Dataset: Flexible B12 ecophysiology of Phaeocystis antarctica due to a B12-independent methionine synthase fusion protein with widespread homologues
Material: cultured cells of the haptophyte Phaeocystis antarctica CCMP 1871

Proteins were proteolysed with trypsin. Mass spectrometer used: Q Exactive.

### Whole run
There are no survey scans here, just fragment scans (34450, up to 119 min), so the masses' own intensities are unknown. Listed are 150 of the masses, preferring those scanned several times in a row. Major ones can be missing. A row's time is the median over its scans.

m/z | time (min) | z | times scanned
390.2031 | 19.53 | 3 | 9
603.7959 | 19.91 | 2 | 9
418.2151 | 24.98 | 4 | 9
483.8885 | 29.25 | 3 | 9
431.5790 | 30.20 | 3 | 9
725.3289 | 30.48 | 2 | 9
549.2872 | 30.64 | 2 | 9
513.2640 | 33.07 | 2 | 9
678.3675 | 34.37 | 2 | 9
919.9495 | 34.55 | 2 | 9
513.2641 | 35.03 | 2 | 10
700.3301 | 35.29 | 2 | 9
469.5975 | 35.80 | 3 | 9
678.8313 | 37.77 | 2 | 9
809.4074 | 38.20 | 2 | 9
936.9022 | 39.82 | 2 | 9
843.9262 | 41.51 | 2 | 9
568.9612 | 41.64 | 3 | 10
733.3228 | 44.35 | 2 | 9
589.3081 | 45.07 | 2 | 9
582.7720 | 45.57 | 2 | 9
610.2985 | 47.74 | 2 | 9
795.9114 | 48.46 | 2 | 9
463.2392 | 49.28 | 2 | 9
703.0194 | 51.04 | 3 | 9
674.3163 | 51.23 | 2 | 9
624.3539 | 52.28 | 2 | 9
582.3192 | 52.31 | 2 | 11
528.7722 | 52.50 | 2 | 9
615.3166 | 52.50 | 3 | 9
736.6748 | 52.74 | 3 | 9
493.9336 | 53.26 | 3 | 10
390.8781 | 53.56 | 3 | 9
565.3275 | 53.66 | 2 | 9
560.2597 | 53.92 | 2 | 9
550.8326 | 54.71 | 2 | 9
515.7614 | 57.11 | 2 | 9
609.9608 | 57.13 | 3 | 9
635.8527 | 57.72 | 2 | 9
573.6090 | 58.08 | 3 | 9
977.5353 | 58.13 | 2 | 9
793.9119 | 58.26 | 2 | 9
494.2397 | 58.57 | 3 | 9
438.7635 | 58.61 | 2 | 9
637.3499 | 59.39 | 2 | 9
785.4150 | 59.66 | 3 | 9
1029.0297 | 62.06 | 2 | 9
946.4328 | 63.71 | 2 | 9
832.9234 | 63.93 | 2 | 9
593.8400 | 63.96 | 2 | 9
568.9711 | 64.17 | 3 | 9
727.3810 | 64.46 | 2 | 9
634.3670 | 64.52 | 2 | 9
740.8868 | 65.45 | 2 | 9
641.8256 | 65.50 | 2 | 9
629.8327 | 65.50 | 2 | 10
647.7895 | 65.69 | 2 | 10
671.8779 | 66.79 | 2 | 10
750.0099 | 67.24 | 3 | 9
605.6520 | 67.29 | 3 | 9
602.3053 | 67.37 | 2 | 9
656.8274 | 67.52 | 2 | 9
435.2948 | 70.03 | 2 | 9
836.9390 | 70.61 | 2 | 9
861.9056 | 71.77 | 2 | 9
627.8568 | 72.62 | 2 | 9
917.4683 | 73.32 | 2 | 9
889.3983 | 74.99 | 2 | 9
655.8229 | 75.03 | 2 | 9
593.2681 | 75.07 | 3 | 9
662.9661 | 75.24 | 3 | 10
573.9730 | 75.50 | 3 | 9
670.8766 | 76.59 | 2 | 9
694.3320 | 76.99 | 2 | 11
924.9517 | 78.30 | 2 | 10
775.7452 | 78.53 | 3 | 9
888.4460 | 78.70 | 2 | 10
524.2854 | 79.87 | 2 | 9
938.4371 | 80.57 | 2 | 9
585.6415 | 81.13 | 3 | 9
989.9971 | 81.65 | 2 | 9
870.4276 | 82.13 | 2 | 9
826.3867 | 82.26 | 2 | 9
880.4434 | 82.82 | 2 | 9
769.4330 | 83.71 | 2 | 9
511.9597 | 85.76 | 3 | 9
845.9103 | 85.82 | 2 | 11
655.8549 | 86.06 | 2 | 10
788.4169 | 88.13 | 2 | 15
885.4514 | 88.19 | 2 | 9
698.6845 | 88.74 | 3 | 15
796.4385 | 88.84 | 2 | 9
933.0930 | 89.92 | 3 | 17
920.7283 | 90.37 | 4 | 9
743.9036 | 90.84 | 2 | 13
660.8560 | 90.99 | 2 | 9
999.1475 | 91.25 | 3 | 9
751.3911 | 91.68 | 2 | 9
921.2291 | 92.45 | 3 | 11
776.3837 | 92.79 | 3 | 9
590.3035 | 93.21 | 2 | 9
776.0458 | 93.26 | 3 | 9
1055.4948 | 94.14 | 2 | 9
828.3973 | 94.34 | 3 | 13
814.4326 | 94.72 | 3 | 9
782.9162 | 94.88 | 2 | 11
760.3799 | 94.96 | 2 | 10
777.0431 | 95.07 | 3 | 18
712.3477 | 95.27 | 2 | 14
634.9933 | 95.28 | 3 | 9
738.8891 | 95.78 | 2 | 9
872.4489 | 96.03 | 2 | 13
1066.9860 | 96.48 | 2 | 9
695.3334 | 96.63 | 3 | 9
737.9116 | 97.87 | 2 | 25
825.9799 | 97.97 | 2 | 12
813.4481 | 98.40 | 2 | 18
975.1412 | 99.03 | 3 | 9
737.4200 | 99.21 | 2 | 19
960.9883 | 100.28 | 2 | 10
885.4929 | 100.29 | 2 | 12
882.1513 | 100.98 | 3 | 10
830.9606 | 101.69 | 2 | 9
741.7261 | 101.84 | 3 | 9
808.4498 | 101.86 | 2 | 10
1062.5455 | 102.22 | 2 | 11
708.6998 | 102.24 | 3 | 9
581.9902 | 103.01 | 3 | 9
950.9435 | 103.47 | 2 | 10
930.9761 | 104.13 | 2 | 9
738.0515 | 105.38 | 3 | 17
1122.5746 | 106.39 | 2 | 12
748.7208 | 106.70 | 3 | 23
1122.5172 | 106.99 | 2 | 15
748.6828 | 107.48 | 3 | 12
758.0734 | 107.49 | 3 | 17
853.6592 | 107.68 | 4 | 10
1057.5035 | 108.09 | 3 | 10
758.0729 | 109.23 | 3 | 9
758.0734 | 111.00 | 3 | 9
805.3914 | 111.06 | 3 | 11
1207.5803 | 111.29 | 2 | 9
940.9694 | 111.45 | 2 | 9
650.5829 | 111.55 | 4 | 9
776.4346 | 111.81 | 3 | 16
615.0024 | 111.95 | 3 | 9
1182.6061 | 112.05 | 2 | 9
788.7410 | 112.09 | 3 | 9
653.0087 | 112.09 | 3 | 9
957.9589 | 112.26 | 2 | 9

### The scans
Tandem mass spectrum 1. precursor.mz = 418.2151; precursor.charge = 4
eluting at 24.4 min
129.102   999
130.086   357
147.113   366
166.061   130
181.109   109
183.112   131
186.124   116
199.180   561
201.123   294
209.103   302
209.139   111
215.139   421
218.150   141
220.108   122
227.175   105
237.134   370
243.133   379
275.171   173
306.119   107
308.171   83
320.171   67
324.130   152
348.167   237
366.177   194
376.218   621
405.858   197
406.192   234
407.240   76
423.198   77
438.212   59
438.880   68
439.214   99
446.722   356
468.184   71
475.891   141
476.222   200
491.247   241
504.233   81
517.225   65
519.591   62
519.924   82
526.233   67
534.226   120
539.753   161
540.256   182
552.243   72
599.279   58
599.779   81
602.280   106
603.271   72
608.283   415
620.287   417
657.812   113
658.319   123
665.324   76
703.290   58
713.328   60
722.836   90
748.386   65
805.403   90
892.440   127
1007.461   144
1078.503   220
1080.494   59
Peak assignments:
| m/z | ion |
|---|---|
| 147.113 | y1 +K |
| 218.150 | y2 +A |
| 275.171 | y3 +G |
| 376.218 | y4 +T |
| 491.247 | y5 +D |
| 620.287 | y6 +E |
| 748.386 | y7 +K |
| 805.403 | y8 +G |
| 892.440 | y9 +S |
| 446.722 | y9²⁺ |
| 1007.461 | y10 +D |
| 504.233 | y10²⁺ |
| 1078.503 | y11 +A |
| 539.753 | y11²⁺ |
| 608.283 | y12²⁺ +H |
| 405.858 | y12³⁺ |
| 657.812 | y13²⁺ +V |
| 438.880 | y13³⁺ |
| 519.591 | y15³⁺ +LE |
| 227.175 | b2 +LL |
| 129.102 | y1-H2O |
| 130.086 | y1-NH3 |
| 201.123 | y2-NH3 |
| 602.280 | y6-H2O |
| 366.177 | y7-NH3²⁺ |
| 438.212 | y9-NH3²⁺ |
| 599.279 | y12-H2O²⁺ |
| 713.328 | y14-H2O²⁺ |
| 199.180 | a2 |
| 181.109 | internal-HA-CO |
| 186.124 | internal-GK |
| 209.103 | internal-HA |
| 209.139 | internal-VH-CO |
| 215.139 | internal-LE-CO |
| 237.134 | internal-VH |
| 243.133 | internal-LE |
| 308.171 | internal-VHA |
| 324.130 | internal-HAD |
| 423.198 | internal-VHAD |
| 406.192 | y12³⁺+i |
| 439.214 | y13³⁺+i |
| 519.924 | y15³⁺+i |
| 540.256 | y11²⁺+i |
| 599.779 | y12-H2O²⁺+i |
| 658.319 | y13²⁺+i |
Best match: LLEVHADSGKEDTGAK 0.99
Protein: Small ribosomal subunit protein eS1 (PANT1444_LOCUS15629, A0A7S0HQA3)

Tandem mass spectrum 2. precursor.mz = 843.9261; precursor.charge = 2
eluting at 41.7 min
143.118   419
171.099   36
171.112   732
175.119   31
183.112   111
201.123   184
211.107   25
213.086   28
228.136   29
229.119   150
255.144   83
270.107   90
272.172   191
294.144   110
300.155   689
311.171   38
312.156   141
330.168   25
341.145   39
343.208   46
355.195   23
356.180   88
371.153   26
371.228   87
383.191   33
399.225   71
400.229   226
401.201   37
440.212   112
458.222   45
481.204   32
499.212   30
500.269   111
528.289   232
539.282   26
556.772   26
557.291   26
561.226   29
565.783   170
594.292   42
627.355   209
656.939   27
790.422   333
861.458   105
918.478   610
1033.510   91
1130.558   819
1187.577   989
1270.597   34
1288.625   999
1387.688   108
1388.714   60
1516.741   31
Peak assignments:
| m/z | ion |
|---|---|
| 175.119 | y1 +R |
| 272.172 | y2 +P |
| 400.229 | y4 +AG |
| 1130.558 | y10 |
| 565.783 | y10²⁺ |
| 1187.577 | y11 +G |
| 594.292 | y11²⁺ |
| 1387.688 | y13 +LS |
| 300.155 | b3 +AEV |
| 500.269 | b5 +LS |
| 557.291 | b6 +G |
| 255.144 | y2-NH3 |
| 556.772 | y10-H2O²⁺ |
| 539.282 | b6-H2O |
| 1270.597 | b12-NH3 |
Best match: AEVLSGKESAWEAGPR 0.70; AVELSGKESAWEAGPR 0.20
Two adjacent residues could be the other way round.
Protein: Peroxin-5 (PANT1444_LOCUS15671, A0A7S0F2R6), if the peptide is right

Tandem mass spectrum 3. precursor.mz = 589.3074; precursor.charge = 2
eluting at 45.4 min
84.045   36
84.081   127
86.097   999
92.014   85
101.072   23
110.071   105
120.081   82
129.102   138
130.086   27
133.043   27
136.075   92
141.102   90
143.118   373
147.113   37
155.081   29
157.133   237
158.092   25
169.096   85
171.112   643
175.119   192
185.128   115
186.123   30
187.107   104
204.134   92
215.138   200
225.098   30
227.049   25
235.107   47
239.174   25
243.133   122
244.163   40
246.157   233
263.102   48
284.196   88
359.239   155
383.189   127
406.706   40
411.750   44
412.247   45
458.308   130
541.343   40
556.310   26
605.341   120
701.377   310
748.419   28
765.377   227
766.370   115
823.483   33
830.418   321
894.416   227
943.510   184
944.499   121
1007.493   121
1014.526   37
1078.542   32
Peak assignments:
| m/z | ion |
|---|---|
| 175.119 | y1 +R |
| 246.157 | y2 +A |
| 359.239 | y3 +L |
| 458.308 | y4 +V |
| 605.341 | y5 +M[Oxidation] |
| 765.377 | y6 +C[Carbamidomethyl] |
| 383.189 | y6²⁺ |
| 894.416 | y7 +E |
| 1007.493 | y8 +L |
| 1078.542 | y9 +A |
| 171.112 | b2 +VA |
| 284.196 | b3 +L |
| 158.092 | y1-NH3 |
| 541.343 | y5-CH4SO |
| 701.377 | y6-CH4SO |
| 830.418 | y7-CH4SO |
| 143.118 | a2 |
| 157.133 | internal-AL-CO |
| 185.128 | internal-AL |
| 215.138 | internal-LE-CO |
| 243.133 | internal-LE |
| 84.045 | immonium E-H2O |
| 86.097 | immonium L/I |
| 133.043 | immonium C(cam) |
Best match: VALEC[Carbamidomethyl]M[Oxidation]VLAR 0.99
Protein: Ribulose bisphosphate carboxylase large chain (rbcL, G9FID8)

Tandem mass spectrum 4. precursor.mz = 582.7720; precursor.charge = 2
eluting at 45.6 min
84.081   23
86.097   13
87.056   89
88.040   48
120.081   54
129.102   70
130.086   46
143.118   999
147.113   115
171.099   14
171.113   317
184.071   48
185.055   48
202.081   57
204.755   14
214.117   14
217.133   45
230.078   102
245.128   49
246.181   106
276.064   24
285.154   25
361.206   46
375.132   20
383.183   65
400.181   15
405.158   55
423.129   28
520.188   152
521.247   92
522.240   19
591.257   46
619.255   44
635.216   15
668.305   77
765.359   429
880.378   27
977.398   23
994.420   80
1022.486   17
Peak assignments:
| m/z | ion |
|---|---|
| 147.113 | y1 +K |
| 246.181 | y2 +V |
| 361.206 | y3 +D |
| 668.305 | y5 +FC[Carbamidomethyl] |
| 765.359 | y6 +P |
| 383.183 | y6²⁺ |
| 880.378 | y7 +D |
| 994.420 | y8 +N |
| 171.113 | b2 +AV |
| 285.154 | b3 +N |
| 400.181 | b4 +D |
| 129.102 | y1-H2O |
| 130.086 | y1-NH3 |
| 977.398 | y8-NH3 |
| 143.118 | a2 |
| 202.081 | internal-ND-CO |
| 214.117 | internal-VN |
| 217.133 | internal-PF-CO |
| 230.078 | internal-ND |
| 245.128 | internal-PF |
| 276.064 | internal-C[Carbamidomethyl]D |
| 375.132 | internal-C[Carbamidomethyl]DV |
| 405.158 | internal-PFC[Carbamidomethyl] |
| 423.129 | internal-FC[Carbamidomethyl]D |
| 520.188 | internal-DPFC[Carbamidomethyl] |
| 619.255 | internal-PFC[Carbamidomethyl]DV |
| 84.081 | immonium K-NH3 |
| 87.056 | immonium N |
| 88.040 | immonium D |
| 120.081 | immonium F |
Best match: AVNDPFC[Carbamidomethyl]DVK 0.99
Protein: Glyceraldehyde-3-phosphate dehydrogenase (PANT1444_LOCUS10261, A0A7S0ELY2)

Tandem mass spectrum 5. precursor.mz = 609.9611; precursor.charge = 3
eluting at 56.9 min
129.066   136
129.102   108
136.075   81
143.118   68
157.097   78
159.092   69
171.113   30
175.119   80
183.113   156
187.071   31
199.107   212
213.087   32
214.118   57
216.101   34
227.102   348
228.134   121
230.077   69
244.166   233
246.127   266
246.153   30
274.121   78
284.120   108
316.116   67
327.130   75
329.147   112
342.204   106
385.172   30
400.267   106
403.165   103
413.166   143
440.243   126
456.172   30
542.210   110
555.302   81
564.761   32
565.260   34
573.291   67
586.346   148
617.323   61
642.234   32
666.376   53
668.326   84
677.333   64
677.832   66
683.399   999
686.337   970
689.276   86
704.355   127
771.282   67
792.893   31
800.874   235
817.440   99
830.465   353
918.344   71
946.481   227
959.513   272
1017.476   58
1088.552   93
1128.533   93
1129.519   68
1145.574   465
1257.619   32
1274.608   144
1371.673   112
Peak assignments:
| m/z | ion |
|---|---|
| 244.166 | y2 +PK |
| 400.267 | y3 +R |
| 586.346 | y4 +W |
| 683.399 | y5 +P |
| 342.204 | y5²⁺ |
| 830.465 | y6 +F |
| 959.513 | y7 +E |
| 1088.552 | y8 +E |
| 1145.574 | y9 +G |
| 573.291 | y9²⁺ |
| 1274.608 | y10 +E |
| 1371.673 | y11 +P |
| 686.337 | y11²⁺ |
| 800.874 | y14²⁺ +GGD |
| 129.066 | b2 +GA |
| 228.134 | b3 +V |
| 129.102 | y1-H2O |
| 666.376 | y5-NH3 |
| 677.333 | y11-H2O²⁺ |
| 677.832 | y11-NH3²⁺ |
| 143.118 | internal-AV-CO |
| 157.097 | internal-VG |
| 171.113 | internal-AV |
| 187.071 | internal-EG |
| 199.107 | internal-PE-CO |
| 213.087 | internal-DP |
| 214.118 | internal-VGG |
| 227.102 | internal-PE |
| 230.077 | internal-GGD |
| 316.116 | internal-EGE |
| 327.130 | internal-GGDP |
| 329.147 | internal-VGGD |
| 413.166 | internal-PEGE |
| 440.243 | internal-PWR |
| 542.210 | internal-PEGEE |
| 689.276 | internal-PEGEEF |
| 159.092 | immonium W |
Best match: GAVGGDPEGEEFPWRPK 0.99
Protein: Thioredoxin domain-containing protein (PANT1444_LOCUS3038, A0A7S0E2L2)

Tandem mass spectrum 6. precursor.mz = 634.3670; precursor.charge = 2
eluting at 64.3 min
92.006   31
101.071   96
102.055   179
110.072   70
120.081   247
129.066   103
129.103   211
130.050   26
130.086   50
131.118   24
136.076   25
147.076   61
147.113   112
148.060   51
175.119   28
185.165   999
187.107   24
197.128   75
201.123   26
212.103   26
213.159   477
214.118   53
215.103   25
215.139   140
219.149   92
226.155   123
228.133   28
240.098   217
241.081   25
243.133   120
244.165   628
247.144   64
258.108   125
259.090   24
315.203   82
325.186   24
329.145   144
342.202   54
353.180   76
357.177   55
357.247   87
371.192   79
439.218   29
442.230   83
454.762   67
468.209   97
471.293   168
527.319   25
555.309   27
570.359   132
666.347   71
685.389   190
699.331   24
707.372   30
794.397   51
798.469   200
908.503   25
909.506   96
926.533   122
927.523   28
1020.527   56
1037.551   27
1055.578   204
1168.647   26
Peak assignments:
| m/z | ion |
|---|---|
| 147.113 | y1 +K |
| 244.165 | y2 +P |
| 357.247 | y3 +L |
| 471.293 | y4 +N |
| 570.359 | y5 +V |
| 685.389 | y6 +D |
| 798.469 | y7 +L |
| 926.533 | y8 +Q |
| 1055.578 | y9 +E |
| 1168.647 | y10 +L |
| 213.159 | b2 +VL |
| 342.202 | b3 +E |
| 129.103 | y1-H2O |
| 130.086 | y1-NH3 |
| 226.155 | y2-H2O |
| 909.506 | y8-NH3 |
| 454.762 | y8-H2O²⁺ |
| 1037.551 | y9-H2O |
| 185.165 | a2 |
| 187.107 | internal-DV-CO |
| 214.118 | internal-VN |
| 215.103 | internal-DV |
| 215.139 | internal-LE-CO |
| 228.133 | internal-NL |
| 240.098 | internal-EQ-H2O |
| 243.133 | internal-LE |
| 258.108 | internal-EQ |
| 325.186 | internal-NLP |
| 329.145 | internal-DVN |
| 353.180 | internal-LEQ-H2O |
| 357.177 | internal-QLD |
| 371.192 | internal-LEQ |
| 442.230 | internal-LDVN |
| 101.071 | immonium Q |
| 102.055 | immonium E |
Best match: VLEQLDVNLPK 0.99
Protein: Clp protease ATP binding subunit (clpC, G9FI96)

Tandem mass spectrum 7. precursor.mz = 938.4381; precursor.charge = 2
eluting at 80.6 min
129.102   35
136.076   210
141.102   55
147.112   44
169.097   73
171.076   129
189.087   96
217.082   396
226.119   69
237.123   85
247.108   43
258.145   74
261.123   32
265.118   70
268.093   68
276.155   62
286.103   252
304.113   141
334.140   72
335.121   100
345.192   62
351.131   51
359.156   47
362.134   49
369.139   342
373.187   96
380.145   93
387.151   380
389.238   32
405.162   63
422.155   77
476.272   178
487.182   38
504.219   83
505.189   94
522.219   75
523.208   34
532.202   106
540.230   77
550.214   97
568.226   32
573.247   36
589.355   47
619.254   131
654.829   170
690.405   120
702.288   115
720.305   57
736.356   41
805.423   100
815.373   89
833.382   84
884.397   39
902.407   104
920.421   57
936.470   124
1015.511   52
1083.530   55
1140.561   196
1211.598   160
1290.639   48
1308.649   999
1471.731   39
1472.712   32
Peak assignments:
| m/z | ion |
|---|---|
| 147.112 | y1 +K |
| 276.155 | y2 +E |
| 389.238 | y3 +I |
| 476.272 | y4 +S |
| 589.355 | y5 +I |
| 690.405 | y6 +T |
| 805.423 | y7 +D |
| 936.470 | y8 +M |
| 1083.530 | y9 +F |
| 1140.561 | y10 +G |
| 1211.598 | y11 +A |
| 1308.649 | y12 +P |
| 654.829 | y12²⁺ |
| 736.356 | y13²⁺ +Y |
| 217.082 | b2 +TD |
| 304.113 | b3 +S |
| 405.162 | b4 +T |
| 568.226 | b5 +Y |
| 129.102 | y1-H2O |
| 258.145 | y2-H2O |
| 1290.639 | y12-H2O |
| 286.103 | b3-H2O |
| 387.151 | b4-H2O |
| 550.214 | b5-H2O |
| 189.087 | a2 |
| 540.230 | a5 |
| 141.102 | internal-PA-CO |
| 169.097 | internal-PA |
| 226.119 | internal-PAG |
| 237.123 | internal-TY-CO |
| 247.108 | internal-TY-H2O |
| 261.123 | internal-YP |
| 265.118 | internal-TY |
| 373.187 | internal-PAGF |
| 619.254 | internal-PAGFMD |
| 136.076 | immonium Y |
Best match: TDSTYPAGFMDTISIEK 0.99
Protein: 40S ribosomal protein S4 (PANT1444_LOCUS15742, A0A7S0F2Y9)

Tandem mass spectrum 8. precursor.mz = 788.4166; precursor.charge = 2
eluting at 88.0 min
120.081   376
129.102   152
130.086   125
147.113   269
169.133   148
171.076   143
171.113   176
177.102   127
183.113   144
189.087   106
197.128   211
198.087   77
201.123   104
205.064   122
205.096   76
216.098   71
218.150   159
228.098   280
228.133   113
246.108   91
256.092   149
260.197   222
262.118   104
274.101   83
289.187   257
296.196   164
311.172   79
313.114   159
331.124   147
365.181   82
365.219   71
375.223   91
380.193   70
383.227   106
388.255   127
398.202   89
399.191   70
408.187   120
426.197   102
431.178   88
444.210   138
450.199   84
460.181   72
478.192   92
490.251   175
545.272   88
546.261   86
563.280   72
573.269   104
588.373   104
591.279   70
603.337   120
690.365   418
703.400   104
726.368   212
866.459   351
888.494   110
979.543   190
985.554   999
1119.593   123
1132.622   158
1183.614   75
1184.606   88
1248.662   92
Peak assignments:
| m/z | ion |
|---|---|
| 147.113 | y1 +K |
| 260.197 | y2 +L |
| 375.223 | y3 +D |
| 490.251 | y4 +D |
| 603.337 | y5 +I |
| 690.365 | y6 +S |
| 888.494 | y8 +VV |
| 985.554 | y9 +P |
| 1132.622 | y10 +F |
| 171.113 | b2 +LG |
| 228.133 | b3 +G |
| 444.210 | b5 +TD |
| 591.279 | b6 +F |
| 129.102 | y1-H2O |
| 130.086 | y1-NH3 |
| 311.172 | b4-H2O |
| 426.197 | b5-H2O |
| 573.269 | b6-H2O |
| 563.280 | a6 |
| 169.133 | internal-PV-CO |
| 183.113 | internal-SI-H2O |
| 197.128 | internal-PV |
| 198.087 | internal-GGT-H2O |
| 201.123 | internal-SI |
| 216.098 | internal-GGT |
| 256.092 | internal-GTD-H2O |
| 274.101 | internal-GTD |
| 296.196 | internal-PVV |
| 331.124 | internal-GGTD |
| 383.227 | internal-PVVS |
| 431.178 | internal-SIDD |
| 120.081 | immonium F |
Best match: LGGTDFPVVSIDDLK 0.99
Protein: KOW domain-containing protein (PANT1444_LOCUS18016, A0A7S0NCA2)

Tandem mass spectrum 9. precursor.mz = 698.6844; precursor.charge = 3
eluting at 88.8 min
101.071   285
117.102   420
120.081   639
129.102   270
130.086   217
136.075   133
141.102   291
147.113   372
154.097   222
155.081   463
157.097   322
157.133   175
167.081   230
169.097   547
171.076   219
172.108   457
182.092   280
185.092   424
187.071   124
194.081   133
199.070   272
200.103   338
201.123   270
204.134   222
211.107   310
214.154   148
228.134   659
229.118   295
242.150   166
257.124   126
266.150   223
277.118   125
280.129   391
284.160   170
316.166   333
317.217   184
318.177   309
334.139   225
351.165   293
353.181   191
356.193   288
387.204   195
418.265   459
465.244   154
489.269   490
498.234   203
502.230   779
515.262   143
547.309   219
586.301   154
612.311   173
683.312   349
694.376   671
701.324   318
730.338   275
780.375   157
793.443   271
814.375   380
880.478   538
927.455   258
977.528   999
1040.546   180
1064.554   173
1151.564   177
Peak assignments:
| m/z | ion |
|---|---|
| 147.113 | y1 +K |
| 317.217 | y3 +GI |
| 418.265 | y4 +T |
| 547.309 | y5 +E |
| 694.376 | y6 +F |
| 793.443 | y7 +V |
| 880.478 | y8 +S |
| 977.528 | y9 +P |
| 489.269 | y9²⁺ |
| 1064.554 | y10 +S |
| 200.103 | b2 +QA |
| 515.262 | b5 +PAF |
| 586.301 | b6 +A |
| 701.324 | b7 +D |
| 129.102 | y1-H2O |
| 130.086 | y1-NH3 |
| 201.123 | y4-NH3²⁺ |
| 182.092 | b2-H2O |
| 280.129 | b3-NH3 |
| 351.165 | b4-NH3 |
| 498.234 | b5-NH3 |
| 683.312 | b7-H2O |
| 101.071 | a1 |
| 172.108 | a2 |
| 141.102 | internal-AP-CO |
| 157.097 | internal-SP-CO |
| 167.081 | internal-SP-H2O |
| 169.097 | internal-AP |
| 185.092 | internal-SP |
| 187.071 | internal-AD |
| 229.118 | internal-DL |
| 266.150 | internal-PSV-H2O |
| 277.118 | internal-FE |
| 284.160 | internal-PSV |
| 316.166 | internal-PAF |
| 334.139 | internal-FAD |
| 387.204 | internal-APAF |
| 502.230 | internal-PAFAD |
| 120.081 | immonium F |
Best match: QAPAFADLDTSPSVFETGIK 0.99
Protein: ATP synthase subunit beta (atpB, G9FI98)
Probable co-eluting peptide: VQQLLSDFFNGK (2+, m/z 698.37): y2 204.134, b2 228.134, y3 318.177, b3 356.193, y4 465.244, y5 612.311, y7 814.375, y8 927.455, y9 1040.546

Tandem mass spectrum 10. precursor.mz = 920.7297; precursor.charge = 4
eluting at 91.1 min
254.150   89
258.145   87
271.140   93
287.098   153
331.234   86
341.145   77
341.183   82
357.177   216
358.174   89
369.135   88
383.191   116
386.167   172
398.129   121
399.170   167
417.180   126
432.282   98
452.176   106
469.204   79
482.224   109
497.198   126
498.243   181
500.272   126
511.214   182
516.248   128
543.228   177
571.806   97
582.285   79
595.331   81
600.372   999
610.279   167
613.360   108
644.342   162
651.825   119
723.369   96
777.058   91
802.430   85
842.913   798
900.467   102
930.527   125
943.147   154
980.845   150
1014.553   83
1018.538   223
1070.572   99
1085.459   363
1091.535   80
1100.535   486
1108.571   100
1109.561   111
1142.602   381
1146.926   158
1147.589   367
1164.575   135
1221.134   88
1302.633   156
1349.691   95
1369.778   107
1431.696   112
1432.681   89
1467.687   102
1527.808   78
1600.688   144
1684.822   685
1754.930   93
Peak assignments:
| m/z | ion |
|---|---|
| 331.234 | y3 +IAK |
| 432.282 | y4 +T |
| 600.372 | y6 +PA |
| 802.430 | y8 +SD |
| 930.527 | y9 +K |
| 1142.602 | y11 +PD |
| 571.806 | y11²⁺ |
| 1302.633 | y12 +C[Carbamidomethyl] |
| 651.825 | y12²⁺ |
| 1431.696 | y13 +E |
| 1684.822 | y16 +PGV |
| 842.913 | y16²⁺ |
| 1100.535 | y21²⁺ |
| 1164.575 | y22²⁺ +K |
| 1221.134 | y23²⁺ +L |
| 1349.691 | y26²⁺ +GSL |
| 943.147 | y27³⁺ +E |
| 980.845 | y28³⁺ +L |
| 1018.538 | y29³⁺ +L |
| 1070.572 | y31³⁺ +GV |
| 1108.571 | y32³⁺ +N |
| 1146.926 | y33³⁺ +D |
| 357.177 | b3 +LQD |
| 1091.535 | y21-H2O²⁺ |
| 511.214 | b5-NH3 |
| 610.279 | b6-NH3 |
| 723.369 | b7-NH3 |
| 1109.561 | b11-NH3 |
| 254.150 | internal-VPG |
| 258.145 | internal-GSL |
| 271.140 | internal-NGV |
| 287.098 | internal-DNG |
| 341.183 | internal-PDK |
| 383.191 | internal-PGVE |
| 386.167 | internal-DNGV |
| 417.180 | internal-PSMT |
| 516.248 | internal-PSMTV |
Best match: LQDNGVLLEGSLLKPSMTVPGVEC[Carbamidomethyl]PDKSDPATIAK 0.99
Protein: Fructose-bisphosphate aldolase (PANT1444_LOCUS15377, A0A7S0EZV7)

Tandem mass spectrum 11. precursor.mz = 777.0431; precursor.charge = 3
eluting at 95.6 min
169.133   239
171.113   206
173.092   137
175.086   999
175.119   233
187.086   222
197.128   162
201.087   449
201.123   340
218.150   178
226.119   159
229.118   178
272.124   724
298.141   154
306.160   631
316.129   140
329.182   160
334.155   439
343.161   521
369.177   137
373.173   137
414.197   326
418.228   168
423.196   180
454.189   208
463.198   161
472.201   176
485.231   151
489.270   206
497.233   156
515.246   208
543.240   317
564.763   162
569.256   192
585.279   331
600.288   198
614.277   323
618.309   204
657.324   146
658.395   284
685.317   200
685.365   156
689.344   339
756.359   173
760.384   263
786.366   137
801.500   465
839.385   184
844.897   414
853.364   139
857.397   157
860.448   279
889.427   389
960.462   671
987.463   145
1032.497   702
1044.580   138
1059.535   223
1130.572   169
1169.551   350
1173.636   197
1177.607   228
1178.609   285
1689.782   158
Peak assignments:
| m/z | ion |
|---|---|
| 218.150 | y2 +AK |
| 418.228 | y4 +AE |
| 489.270 | y5 +A |
| 618.309 | y6 +E |
| 689.344 | y7 +A |
| 760.384 | y8 +A |
| 889.427 | y9 +E |
| 960.462 | y10 +A |
| 1059.535 | y11 +V |
| 1130.572 | y12 +A |
| 272.124 | b3 +AAE |
| 343.161 | b4 +A |
| 414.197 | b5 +A |
| 543.240 | b6 +E |
| 614.277 | b7 +A |
| 685.317 | b8 +A |
| 756.359 | b9 +A |
| 857.397 | b10 +T |
| 201.123 | y2-NH3 |
| 329.182 | y3-H2O |
| 839.385 | b10-H2O |
| 515.246 | a6 |
| 657.324 | a8 |
| 373.173 | internal-ATAE |
Best match: AAEAAEAAATAEAAAVAEAAEAAEAK 0.99
Protein: Uncharacterized protein (PANT1444_LOCUS12415, A0A7S0ESU8)
Probable co-eluting peptide: FWEVVSDEHGIDPTGTYHGDSDLQLER (4+, m/z 776.35): y1 175.119, b2 334.155, b3 463.198, y7 860.448, y9 1032.497, y10 1169.551

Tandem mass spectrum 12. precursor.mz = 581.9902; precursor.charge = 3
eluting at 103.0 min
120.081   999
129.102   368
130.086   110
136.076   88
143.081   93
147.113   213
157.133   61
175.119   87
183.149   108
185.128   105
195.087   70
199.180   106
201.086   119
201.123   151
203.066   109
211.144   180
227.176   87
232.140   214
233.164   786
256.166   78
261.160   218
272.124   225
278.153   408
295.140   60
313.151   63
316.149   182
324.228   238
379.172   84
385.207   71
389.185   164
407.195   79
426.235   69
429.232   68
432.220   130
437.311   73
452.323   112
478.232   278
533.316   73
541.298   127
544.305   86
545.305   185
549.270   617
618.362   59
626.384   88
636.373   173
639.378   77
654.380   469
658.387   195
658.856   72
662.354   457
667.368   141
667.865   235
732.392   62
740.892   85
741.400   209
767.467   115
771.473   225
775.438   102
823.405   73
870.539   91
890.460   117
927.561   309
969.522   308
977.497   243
Peak assignments:
| m/z | ion |
|---|---|
| 147.113 | y1 +K |
| 278.153 | y2 +M |
| 407.195 | y3 +E |
| 478.232 | y4 +A |
| 549.270 | y5 +A |
| 662.354 | y6 +L |
| 775.438 | y7 +L |
| 890.460 | y8 +D |
| 977.497 | y9 +S |
| 203.066 | b2 +DS |
| 541.298 | b5 +KPI |
| 654.380 | b6 +L |
| 767.467 | b7 +I |
| 969.522 | b9 +SD |
| 129.102 | y1-H2O |
| 130.086 | y1-NH3 |
| 389.185 | y3-H2O |
| 313.151 | b3-H2O |
| 636.373 | b6-H2O |
| 626.384 | a6 |
| 256.166 | internal-LAA |
| 272.124 | internal-AAE |
| 316.149 | internal-ISD |
| 324.228 | internal-PIL |
| 385.207 | internal-LAAE |
| 429.232 | internal-LISD |
| 437.311 | internal-PILI |
| 452.323 | internal-KPIL |
Best match: DSKPILISDLLAAEMK 0.99
Protein: Glycerol-3-phosphate dehydrogenase [NAD(+)] (PANT1444_LOCUS14174, A0A7S0EYM2)

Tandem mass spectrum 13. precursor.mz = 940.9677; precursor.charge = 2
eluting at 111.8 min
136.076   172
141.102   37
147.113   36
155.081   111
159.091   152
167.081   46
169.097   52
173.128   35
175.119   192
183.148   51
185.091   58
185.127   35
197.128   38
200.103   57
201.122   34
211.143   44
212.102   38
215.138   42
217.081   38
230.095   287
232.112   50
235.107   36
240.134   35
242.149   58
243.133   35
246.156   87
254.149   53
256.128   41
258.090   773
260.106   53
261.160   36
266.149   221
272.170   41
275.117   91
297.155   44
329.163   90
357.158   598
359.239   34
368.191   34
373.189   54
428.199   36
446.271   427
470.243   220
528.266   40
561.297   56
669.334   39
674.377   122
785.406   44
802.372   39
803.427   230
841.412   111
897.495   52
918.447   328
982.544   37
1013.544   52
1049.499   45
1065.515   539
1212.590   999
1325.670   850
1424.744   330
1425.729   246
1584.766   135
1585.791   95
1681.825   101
Peak assignments:
| m/z | ion |
|---|---|
| 175.119 | y1 +R |
| 246.156 | y2 +A |
| 359.239 | y3 +I |
| 446.271 | y4 +S |
| 561.297 | y5 +D |
| 674.377 | y6 +L |
| 803.427 | y7 +E |
| 918.447 | y8 +D |
| 1065.515 | y9 +F |
| 1212.590 | y10 +F |
| 1325.670 | y11 +L |
| 1424.744 | y12 +V |
| 1584.766 | y13 +C[Carbamidomethyl] |
| 1681.825 | y14 +P |
| 841.412 | y14²⁺ |
| 200.103 | b3 +GAA |
| 297.155 | b4 +P |
| 669.334 | b7 +C[Carbamidomethyl]VL |
| 785.406 | y7-H2O |
| 141.102 | internal-AP-CO |
| 169.097 | internal-AP |
| 173.128 | internal-SI-CO |
| 185.127 | internal-IA |
| 201.122 | internal-SI |
| 215.138 | internal-EL-CO |
| 230.095 | internal-PC[Carbamidomethyl]-CO |
| 232.112 | internal-C[Carbamidomethyl]V-CO |
| 240.134 | internal-AAP |
| 243.133 | internal-EL |
| 258.090 | internal-PC[Carbamidomethyl] |
| 260.106 | internal-C[Carbamidomethyl]V |
| 261.160 | internal-LF |
| 357.158 | internal-PC[Carbamidomethyl]V |
| 373.189 | internal-C[Carbamidomethyl]VL |
| 470.243 | internal-PC[Carbamidomethyl]VL |
Best match: GAAPC[Carbamidomethyl]VLFFDELDSIAR 0.99
Protein: AAA+ ATPase domain-containing protein (PANT1444_LOCUS8165, A0A7S0EFU5)

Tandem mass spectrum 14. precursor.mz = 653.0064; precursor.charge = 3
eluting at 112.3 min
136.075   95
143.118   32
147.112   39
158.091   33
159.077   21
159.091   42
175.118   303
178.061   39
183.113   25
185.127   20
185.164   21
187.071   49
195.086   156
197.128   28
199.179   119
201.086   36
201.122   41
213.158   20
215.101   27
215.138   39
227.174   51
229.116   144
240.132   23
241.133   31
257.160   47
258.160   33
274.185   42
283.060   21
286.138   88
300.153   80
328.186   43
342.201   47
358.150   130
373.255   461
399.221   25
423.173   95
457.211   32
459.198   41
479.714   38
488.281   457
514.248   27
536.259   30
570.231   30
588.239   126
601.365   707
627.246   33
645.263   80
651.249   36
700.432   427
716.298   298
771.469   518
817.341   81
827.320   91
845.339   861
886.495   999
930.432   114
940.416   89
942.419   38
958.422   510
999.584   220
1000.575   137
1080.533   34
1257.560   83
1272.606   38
Peak assignments:
| m/z | ion |
|---|---|
| 175.118 | y1 +R |
| 274.185 | y2 +V |
| 373.255 | y3 +V |
| 488.281 | y4 +D |
| 601.365 | y5 +L |
| 700.432 | y6 +V |
| 771.469 | y7 +A |
| 886.495 | y8 +D |
| 999.584 | y9 +I |
| 195.086 | b2 +GH |
| 358.150 | b3 +Y |
| 459.198 | b4 +T |
| 588.239 | b5 +E |
| 645.263 | b6 +G |
| 716.298 | b7 +A |
| 845.339 | b8 +E |
| 423.173 | b8²⁺ |
| 958.422 | b9 +L |
| 479.714 | b9²⁺ |
| 536.259 | b10²⁺ +I |
| 1257.560 | b12 +DA |
| 158.091 | y1-NH3 |
| 257.160 | y2-NH3 |
| 570.231 | b5-H2O |
| 627.246 | b6-H2O |
| 940.416 | b9-H2O |
| 817.341 | a8 |
| 930.432 | a9 |
| 159.077 | internal-EG-CO |
| 185.164 | internal-VL-CO |
| 187.071 | internal-EG |
| 199.179 | internal-LI-CO |
| 201.086 | internal-AE |
| 201.122 | internal-ID-CO |
| 213.158 | internal-VL |
| 215.101 | internal-DV |
| 227.174 | internal-LI |
| 229.116 | internal-ID |
| 286.138 | internal-DAV |
| 300.153 | internal-IDA |
| 328.186 | internal-VLD |
| 342.201 | internal-LID |
| 399.221 | internal-IDAV |
| 136.075 | immonium Y |
Best match: GHYTEGAELIDAVLDVVR 0.99
Protein: Tubulin beta chain (PANT1444_LOCUS3371, A0A7S0E3J5)

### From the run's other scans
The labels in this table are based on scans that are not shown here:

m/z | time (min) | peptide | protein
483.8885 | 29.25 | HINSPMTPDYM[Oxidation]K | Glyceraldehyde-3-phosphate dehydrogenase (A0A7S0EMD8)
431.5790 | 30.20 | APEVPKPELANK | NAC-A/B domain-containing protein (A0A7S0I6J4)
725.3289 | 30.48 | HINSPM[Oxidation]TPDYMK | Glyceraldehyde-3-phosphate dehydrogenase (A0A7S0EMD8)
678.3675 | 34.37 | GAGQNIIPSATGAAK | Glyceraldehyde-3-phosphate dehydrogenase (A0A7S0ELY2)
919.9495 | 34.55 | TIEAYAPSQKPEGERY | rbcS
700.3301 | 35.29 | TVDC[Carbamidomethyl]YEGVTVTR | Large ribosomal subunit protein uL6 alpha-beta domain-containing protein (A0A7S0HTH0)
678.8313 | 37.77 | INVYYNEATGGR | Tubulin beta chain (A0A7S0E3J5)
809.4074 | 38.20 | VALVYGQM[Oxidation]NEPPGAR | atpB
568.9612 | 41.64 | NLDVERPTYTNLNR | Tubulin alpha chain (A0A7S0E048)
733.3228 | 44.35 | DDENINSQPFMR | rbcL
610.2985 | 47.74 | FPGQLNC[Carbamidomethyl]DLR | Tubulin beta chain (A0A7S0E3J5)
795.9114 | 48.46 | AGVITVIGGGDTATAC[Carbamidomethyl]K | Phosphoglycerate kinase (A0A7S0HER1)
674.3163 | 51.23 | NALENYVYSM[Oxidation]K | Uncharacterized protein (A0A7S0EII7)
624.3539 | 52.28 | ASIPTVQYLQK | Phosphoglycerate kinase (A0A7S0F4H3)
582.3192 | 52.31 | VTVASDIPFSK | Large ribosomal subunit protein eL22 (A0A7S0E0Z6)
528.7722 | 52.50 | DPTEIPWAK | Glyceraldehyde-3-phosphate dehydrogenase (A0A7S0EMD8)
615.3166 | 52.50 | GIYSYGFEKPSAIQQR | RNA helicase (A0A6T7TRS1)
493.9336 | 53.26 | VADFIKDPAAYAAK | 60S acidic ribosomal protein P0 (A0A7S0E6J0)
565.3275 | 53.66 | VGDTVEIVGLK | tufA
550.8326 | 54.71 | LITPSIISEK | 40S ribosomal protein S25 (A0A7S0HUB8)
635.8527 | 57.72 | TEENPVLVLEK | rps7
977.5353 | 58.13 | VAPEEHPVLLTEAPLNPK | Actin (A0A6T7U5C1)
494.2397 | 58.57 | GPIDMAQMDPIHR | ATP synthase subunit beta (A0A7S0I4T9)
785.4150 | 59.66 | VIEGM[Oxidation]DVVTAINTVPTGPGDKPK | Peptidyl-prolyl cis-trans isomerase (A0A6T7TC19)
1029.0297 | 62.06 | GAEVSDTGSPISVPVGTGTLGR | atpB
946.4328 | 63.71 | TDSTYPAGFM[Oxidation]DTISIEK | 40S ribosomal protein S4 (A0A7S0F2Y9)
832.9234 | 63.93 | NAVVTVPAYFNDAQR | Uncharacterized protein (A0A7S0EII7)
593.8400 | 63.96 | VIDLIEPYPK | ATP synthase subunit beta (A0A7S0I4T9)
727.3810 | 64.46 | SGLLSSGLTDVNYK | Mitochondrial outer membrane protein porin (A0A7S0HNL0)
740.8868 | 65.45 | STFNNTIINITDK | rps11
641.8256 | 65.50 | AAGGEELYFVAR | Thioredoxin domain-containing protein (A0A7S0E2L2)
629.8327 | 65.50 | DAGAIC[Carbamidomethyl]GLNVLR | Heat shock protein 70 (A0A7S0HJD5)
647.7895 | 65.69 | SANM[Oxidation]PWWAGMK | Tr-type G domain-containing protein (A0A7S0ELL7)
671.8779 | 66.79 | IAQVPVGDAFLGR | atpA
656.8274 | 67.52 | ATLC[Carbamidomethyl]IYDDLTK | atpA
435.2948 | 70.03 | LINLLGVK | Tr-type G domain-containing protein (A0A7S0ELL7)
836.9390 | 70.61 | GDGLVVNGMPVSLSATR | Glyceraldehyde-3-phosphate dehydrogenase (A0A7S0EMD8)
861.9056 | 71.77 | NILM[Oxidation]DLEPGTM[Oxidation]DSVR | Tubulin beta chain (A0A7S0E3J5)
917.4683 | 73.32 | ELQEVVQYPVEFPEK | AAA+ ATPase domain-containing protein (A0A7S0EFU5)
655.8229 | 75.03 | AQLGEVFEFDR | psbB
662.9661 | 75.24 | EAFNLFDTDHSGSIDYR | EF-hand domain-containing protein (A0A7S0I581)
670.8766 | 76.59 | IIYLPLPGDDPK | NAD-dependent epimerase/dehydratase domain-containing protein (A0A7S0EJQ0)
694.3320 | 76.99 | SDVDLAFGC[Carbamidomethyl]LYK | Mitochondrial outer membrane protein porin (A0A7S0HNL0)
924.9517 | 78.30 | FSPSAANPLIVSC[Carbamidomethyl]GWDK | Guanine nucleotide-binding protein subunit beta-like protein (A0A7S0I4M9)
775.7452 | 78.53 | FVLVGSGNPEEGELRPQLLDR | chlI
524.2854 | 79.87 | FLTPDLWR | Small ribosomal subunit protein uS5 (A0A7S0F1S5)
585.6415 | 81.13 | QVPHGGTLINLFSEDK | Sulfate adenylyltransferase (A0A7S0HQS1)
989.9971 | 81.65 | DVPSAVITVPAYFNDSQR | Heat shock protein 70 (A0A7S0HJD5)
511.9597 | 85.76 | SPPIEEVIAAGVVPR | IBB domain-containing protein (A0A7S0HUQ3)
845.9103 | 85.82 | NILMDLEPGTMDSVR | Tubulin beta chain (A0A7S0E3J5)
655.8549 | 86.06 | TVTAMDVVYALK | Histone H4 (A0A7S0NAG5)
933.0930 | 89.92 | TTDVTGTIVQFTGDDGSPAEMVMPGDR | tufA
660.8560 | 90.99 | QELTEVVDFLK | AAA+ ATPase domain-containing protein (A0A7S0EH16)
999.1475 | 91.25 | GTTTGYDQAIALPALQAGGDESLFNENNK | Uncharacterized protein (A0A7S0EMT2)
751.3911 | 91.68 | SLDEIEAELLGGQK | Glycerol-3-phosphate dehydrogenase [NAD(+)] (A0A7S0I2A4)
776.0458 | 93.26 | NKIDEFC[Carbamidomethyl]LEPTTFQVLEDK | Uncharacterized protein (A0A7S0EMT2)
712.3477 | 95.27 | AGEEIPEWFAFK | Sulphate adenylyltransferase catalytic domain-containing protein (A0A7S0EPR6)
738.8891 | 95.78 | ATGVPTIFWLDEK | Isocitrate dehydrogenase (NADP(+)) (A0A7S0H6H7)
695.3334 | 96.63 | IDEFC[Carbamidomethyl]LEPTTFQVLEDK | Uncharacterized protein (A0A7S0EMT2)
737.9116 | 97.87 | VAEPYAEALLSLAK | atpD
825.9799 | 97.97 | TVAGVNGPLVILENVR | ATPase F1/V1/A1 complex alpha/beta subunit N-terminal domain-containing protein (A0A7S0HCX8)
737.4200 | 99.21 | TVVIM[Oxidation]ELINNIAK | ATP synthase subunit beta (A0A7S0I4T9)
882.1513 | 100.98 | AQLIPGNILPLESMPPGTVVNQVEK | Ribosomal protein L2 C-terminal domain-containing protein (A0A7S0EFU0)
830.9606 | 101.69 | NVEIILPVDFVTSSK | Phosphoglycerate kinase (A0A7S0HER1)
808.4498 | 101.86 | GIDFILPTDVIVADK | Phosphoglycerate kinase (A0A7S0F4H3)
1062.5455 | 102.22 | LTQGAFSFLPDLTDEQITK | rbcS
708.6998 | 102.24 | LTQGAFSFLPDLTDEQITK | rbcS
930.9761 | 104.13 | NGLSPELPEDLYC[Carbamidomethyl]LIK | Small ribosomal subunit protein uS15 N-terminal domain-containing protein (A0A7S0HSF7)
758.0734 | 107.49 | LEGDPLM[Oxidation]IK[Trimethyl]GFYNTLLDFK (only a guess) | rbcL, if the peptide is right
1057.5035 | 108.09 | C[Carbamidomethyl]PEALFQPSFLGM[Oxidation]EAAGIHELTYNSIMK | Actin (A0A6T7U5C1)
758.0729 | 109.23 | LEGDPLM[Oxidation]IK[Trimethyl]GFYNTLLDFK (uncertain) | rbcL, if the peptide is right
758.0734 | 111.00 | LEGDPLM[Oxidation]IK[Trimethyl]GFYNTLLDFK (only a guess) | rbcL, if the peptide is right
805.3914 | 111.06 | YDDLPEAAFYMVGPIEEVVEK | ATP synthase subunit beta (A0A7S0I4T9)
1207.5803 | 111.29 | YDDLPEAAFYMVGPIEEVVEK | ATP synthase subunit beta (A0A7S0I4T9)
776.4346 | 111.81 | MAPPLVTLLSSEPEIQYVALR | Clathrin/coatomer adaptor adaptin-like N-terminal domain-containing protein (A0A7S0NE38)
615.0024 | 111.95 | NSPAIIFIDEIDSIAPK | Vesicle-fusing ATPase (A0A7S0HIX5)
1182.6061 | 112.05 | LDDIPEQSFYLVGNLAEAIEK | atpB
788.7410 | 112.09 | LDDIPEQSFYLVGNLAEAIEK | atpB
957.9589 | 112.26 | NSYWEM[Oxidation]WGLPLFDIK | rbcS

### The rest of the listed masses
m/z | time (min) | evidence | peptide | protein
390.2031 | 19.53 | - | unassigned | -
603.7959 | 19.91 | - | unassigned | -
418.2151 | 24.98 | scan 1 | LLEVHADSGKEDTGAK | Small ribosomal subunit protein eS1 (A0A7S0HQA3)
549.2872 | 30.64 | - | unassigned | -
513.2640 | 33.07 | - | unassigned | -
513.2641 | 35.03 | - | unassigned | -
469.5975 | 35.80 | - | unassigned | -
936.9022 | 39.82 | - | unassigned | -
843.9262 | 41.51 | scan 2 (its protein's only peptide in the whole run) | AEVLSGKESAWEAGPR (uncertain) | Peroxin-5 (A0A7S0F2R6), if the peptide is right (rests on one peptide)
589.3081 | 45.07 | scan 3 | VALEC[Carbamidomethyl]M[Oxidation]VLAR | rbcL
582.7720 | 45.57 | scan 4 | AVNDPFC[Carbamidomethyl]DVK | Glyceraldehyde-3-phosphate dehydrogenase (A0A7S0ELY2)
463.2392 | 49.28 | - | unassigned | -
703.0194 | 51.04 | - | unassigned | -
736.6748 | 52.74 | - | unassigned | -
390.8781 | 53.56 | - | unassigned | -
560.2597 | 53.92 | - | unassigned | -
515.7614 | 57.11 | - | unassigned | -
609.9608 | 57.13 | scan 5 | GAVGGDPEGEEFPWRPK | Thioredoxin domain-containing protein (A0A7S0E2L2)
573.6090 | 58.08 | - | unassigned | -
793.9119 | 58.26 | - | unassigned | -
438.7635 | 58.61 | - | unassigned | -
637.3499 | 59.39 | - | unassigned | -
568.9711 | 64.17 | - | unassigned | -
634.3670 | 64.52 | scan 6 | VLEQLDVNLPK | clpC
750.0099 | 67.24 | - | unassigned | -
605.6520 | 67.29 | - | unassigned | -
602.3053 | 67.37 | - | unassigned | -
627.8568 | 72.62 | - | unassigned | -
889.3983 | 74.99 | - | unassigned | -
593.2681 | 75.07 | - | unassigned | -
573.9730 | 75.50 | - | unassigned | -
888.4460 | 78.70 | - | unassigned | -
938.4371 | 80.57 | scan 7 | TDSTYPAGFMDTISIEK | 40S ribosomal protein S4 (A0A7S0F2Y9)
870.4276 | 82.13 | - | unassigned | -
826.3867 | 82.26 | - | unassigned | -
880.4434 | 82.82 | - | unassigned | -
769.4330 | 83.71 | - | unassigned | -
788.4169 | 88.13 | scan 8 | LGGTDFPVVSIDDLK | KOW domain-containing protein (A0A7S0NCA2)
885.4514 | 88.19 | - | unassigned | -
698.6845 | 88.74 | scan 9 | QAPAFADLDTSPSVFETGIK | atpB
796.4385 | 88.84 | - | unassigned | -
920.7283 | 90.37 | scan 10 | LQDNGVLLEGSLLKPSMTVPGVEC[Carbamidomethyl]PDKSDPATIAK | Fructose-bisphosphate aldolase (A0A7S0EZV7)
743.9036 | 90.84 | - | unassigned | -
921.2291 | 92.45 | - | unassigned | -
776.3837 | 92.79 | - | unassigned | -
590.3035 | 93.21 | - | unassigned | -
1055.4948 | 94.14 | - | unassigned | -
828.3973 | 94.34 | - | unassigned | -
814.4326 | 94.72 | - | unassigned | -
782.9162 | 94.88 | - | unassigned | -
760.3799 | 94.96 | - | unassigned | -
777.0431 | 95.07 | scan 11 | AAEAAEAAATAEAAAVAEAAEAAEAK | Uncharacterized protein (A0A7S0ESU8)
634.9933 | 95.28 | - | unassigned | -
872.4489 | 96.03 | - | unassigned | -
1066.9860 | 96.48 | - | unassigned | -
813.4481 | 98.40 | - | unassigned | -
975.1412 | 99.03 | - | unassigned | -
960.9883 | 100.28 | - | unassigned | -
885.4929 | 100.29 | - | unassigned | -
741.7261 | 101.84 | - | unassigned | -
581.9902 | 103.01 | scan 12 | DSKPILISDLLAAEMK | Glycerol-3-phosphate dehydrogenase [NAD(+)] (A0A7S0EYM2)
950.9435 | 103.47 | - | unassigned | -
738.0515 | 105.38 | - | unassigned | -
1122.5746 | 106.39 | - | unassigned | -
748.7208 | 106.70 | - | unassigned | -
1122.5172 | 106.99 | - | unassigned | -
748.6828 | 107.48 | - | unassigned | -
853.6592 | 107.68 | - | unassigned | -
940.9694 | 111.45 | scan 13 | GAAPC[Carbamidomethyl]VLFFDELDSIAR | AAA+ ATPase domain-containing protein (A0A7S0EFU5)
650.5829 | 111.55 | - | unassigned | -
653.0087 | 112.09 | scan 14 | GHYTEGAELIDAVLDVVR | Tubulin beta chain (A0A7S0E3J5)

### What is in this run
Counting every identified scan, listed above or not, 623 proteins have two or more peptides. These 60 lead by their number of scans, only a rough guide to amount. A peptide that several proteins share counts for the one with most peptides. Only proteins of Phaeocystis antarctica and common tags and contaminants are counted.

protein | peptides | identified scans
Ribulose bisphosphate carboxylase large chain (rbcL, G9FID8) | 25 | 882
Actin (PANT1444_LOCUS18605, A0A6T7U5C1) | 25 | 402
Tubulin beta chain (PANT1444_LOCUS3371, A0A7S0E3J5) | 24 | 378
ATP synthase subunit beta (atpB, G9FI98) | 34 | 367
Glyceraldehyde-3-phosphate dehydrogenase (PANT1444_LOCUS10261, A0A7S0ELY2) | 23 | 362
Tr-type G domain-containing protein (PANT1444_LOCUS10410, A0A7S0ELL7) | 34 | 333
Phosphoglycerate kinase (PANT1444_LOCUS16923, A0A7S0F4H3) | 20 | 320
ATP synthase subunit alpha (atpA, G9FIC2) | 24 | 274
Fructose-bisphosphate aldolase (PANT1444_LOCUS15377, A0A7S0EZV7) | 14 | 237
Elongation factor Tu (tufA, G9FI86) | 17 | 223
ATP synthase subunit beta (PANT1444_LOCUS20575, A0A7S0I4T9) | 25 | 216
Flavodoxin-like domain-containing protein (PANT1444_LOCUS19329, A0A6T7TZC0) | 10 | 215
Uncharacterized protein (PANT1444_LOCUS8548, A0A7S0EII7) | 27 | 213
Histidine kinase/HSP90-like ATPase domain-containing protein (PANT1444_LOCUS2762, A0A6T7NR60) | 24 | 211
Phosphoglycerate kinase (PANT1444_LOCUS7628, A0A7S0HER1) | 21 | 192
Pyruvate carboxylase (PANT1444_LOCUS3709, A0A7S0HFK9) | 30 | 191
Multifunctional fusion protein (rbcS, G9FID9) | 19 | 178
Tr-type G domain-containing protein (PANT1444_LOCUS1157, A0A7S0E0A0) | 19 | 173
40S ribosomal protein S4 (PANT1444_LOCUS15742, A0A7S0F2Y9) | 10 | 171
Uncharacterized protein (PANT1444_LOCUS19374, A0A7S0NE89) | 8 | 165
Chaperone protein DnaK (dnaK, G9FI63) | 30 | 158
Uncharacterized protein (PANT1444_LOCUS10839, A0A7S0EMT2) | 10 | 155
ABC transporter domain-containing protein (PANT1444_LOCUS2853, A0A7S0E382) | 22 | 153
Tubulin alpha chain (PANT1444_LOCUS2143, A0A7S0E048) | 10 | 142
C2 domain-containing protein (PANT1444_LOCUS6956, A0A7S0HGU0) | 25 | 134
Vesicle-fusing ATPase (PANT1444_LOCUS8170, A0A7S0HIX5) | 21 | 132
ATP synthase subunit alpha (PANT1444_LOCUS12578, A0A7S0HS29) | 18 | 130
Photosystem II CP47 reaction center protein (psbB, G9FIA1) | 16 | 128
Glycerol-3-phosphate dehydrogenase [NAD(+)] (PANT1444_LOCUS14174, A0A7S0EYM2) | 11 | 127
Guanine nucleotide-binding protein subunit beta-like protein (PANT1444_LOCUS20531, A0A7S0I4M9) | 12 | 124
Sulfate adenylyltransferase (PANT1444_LOCUS11596, A0A7S0HQS1) | 14 | 121
Large ribosomal subunit protein uL4 C-terminal domain-containing protein (PANT1444_LOCUS7470, A0A7S0EDW9) | 13 | 121
Histone H4 (PANT1444_LOCUS17313, A0A7S0NAG5) | 10 | 109
Glyceraldehyde-3-phosphate dehydrogenase (PANT1444_LOCUS10262, A0A7S0EMD8) | 5 | 106
AAA+ ATPase domain-containing protein (PANT1444_LOCUS8165, A0A7S0EFU5) | 12 | 105
NAD-dependent epimerase/dehydratase domain-containing protein (PANT1444_LOCUS9660, A0A7S0EJQ0) | 10 | 104
Plasma membrane ATPase (PANT1444_LOCUS19068, A0A7S0I0Q1) | 21 | 103
Clp protease ATP binding subunit (clpC, G9FI96) | 21 | 99
NAC-A/B domain-containing protein (PANT1444_LOCUS22103, A0A7S0I6J4) | 7 | 98
Isocitrate dehydrogenase (NADP(+)) (PANT1444_LOCUS1262, A0A7S0H6H7) | 24 | 96
Ribosomal protein L3 (PANT1444_LOCUS20510, A0A7S0NGC1) | 13 | 93
Small ribosomal subunit protein uS5 (PANT1444_LOCUS16169, A0A7S0F1S5) | 8 | 90
Sulphate adenylyltransferase catalytic domain-containing protein (PANT1444_LOCUS11597, A0A7S0EPR6) | 9 | 88
Heat shock protein 70 (PANT1444_LOCUS8552, A0A7S0HJD5) | 7 | 88
Peptidyl-prolyl cis-trans isomerase (PANT1444_LOCUS16962, A0A6T7TC19) | 6 | 85
Glyceraldehyde 3-phosphate dehydrogenase catalytic domain-containing protein (PANT1444_LOCUS10263, A0A7S0HLN7) | 3 | 81
Mg-protoporphyrin IX chelatase (chlI, G9FIB3) | 13 | 79
Small ribosomal subunit protein eS1 (PANT1444_LOCUS15629, A0A7S0HQA3) | 9 | 79
Uncharacterized protein (PANT1444_LOCUS3472, A0A7S0E3T2) | 14 | 78
Uncharacterized protein (PANT1444_LOCUS14350, A0A7S0EX36) | 9 | 78
ATP synthase CF1 delta subunit (atpD, G9FIC3) | 8 | 78
Elongation factor Ts (PANT1444_LOCUS9675, A0A7S0EL87) | 5 | 75
Mitochondrial outer membrane protein porin (PANT1444_LOCUS14266, A0A7S0HNL0) | 12 | 73
Ribosomal protein L2 C-terminal domain-containing protein (PANT1444_LOCUS7450, A0A7S0EFU0) | 7 | 73
RNA helicase (PANT1444_LOCUS18692, A0A6T7TRS1) | 14 | 72
RNA helicase (PANT1444_LOCUS2960, A0A7S0HC35) | 14 | 70
Large ribosomal subunit protein uL6 alpha-beta domain-containing protein (PANT1444_LOCUS13911, A0A7S0HTH0) | 9 | 68
Large ribosomal subunit protein eL22 (PANT1444_LOCUS1430, A0A7S0E0Z6) | 5 | 68
fructose-bisphosphatase (PANT1444_LOCUS13272, A0A7S0EVS8) | 8 | 67
ACT domain-containing protein (PANT1444_LOCUS19853, A0A7S0I2V6) | 21 | 65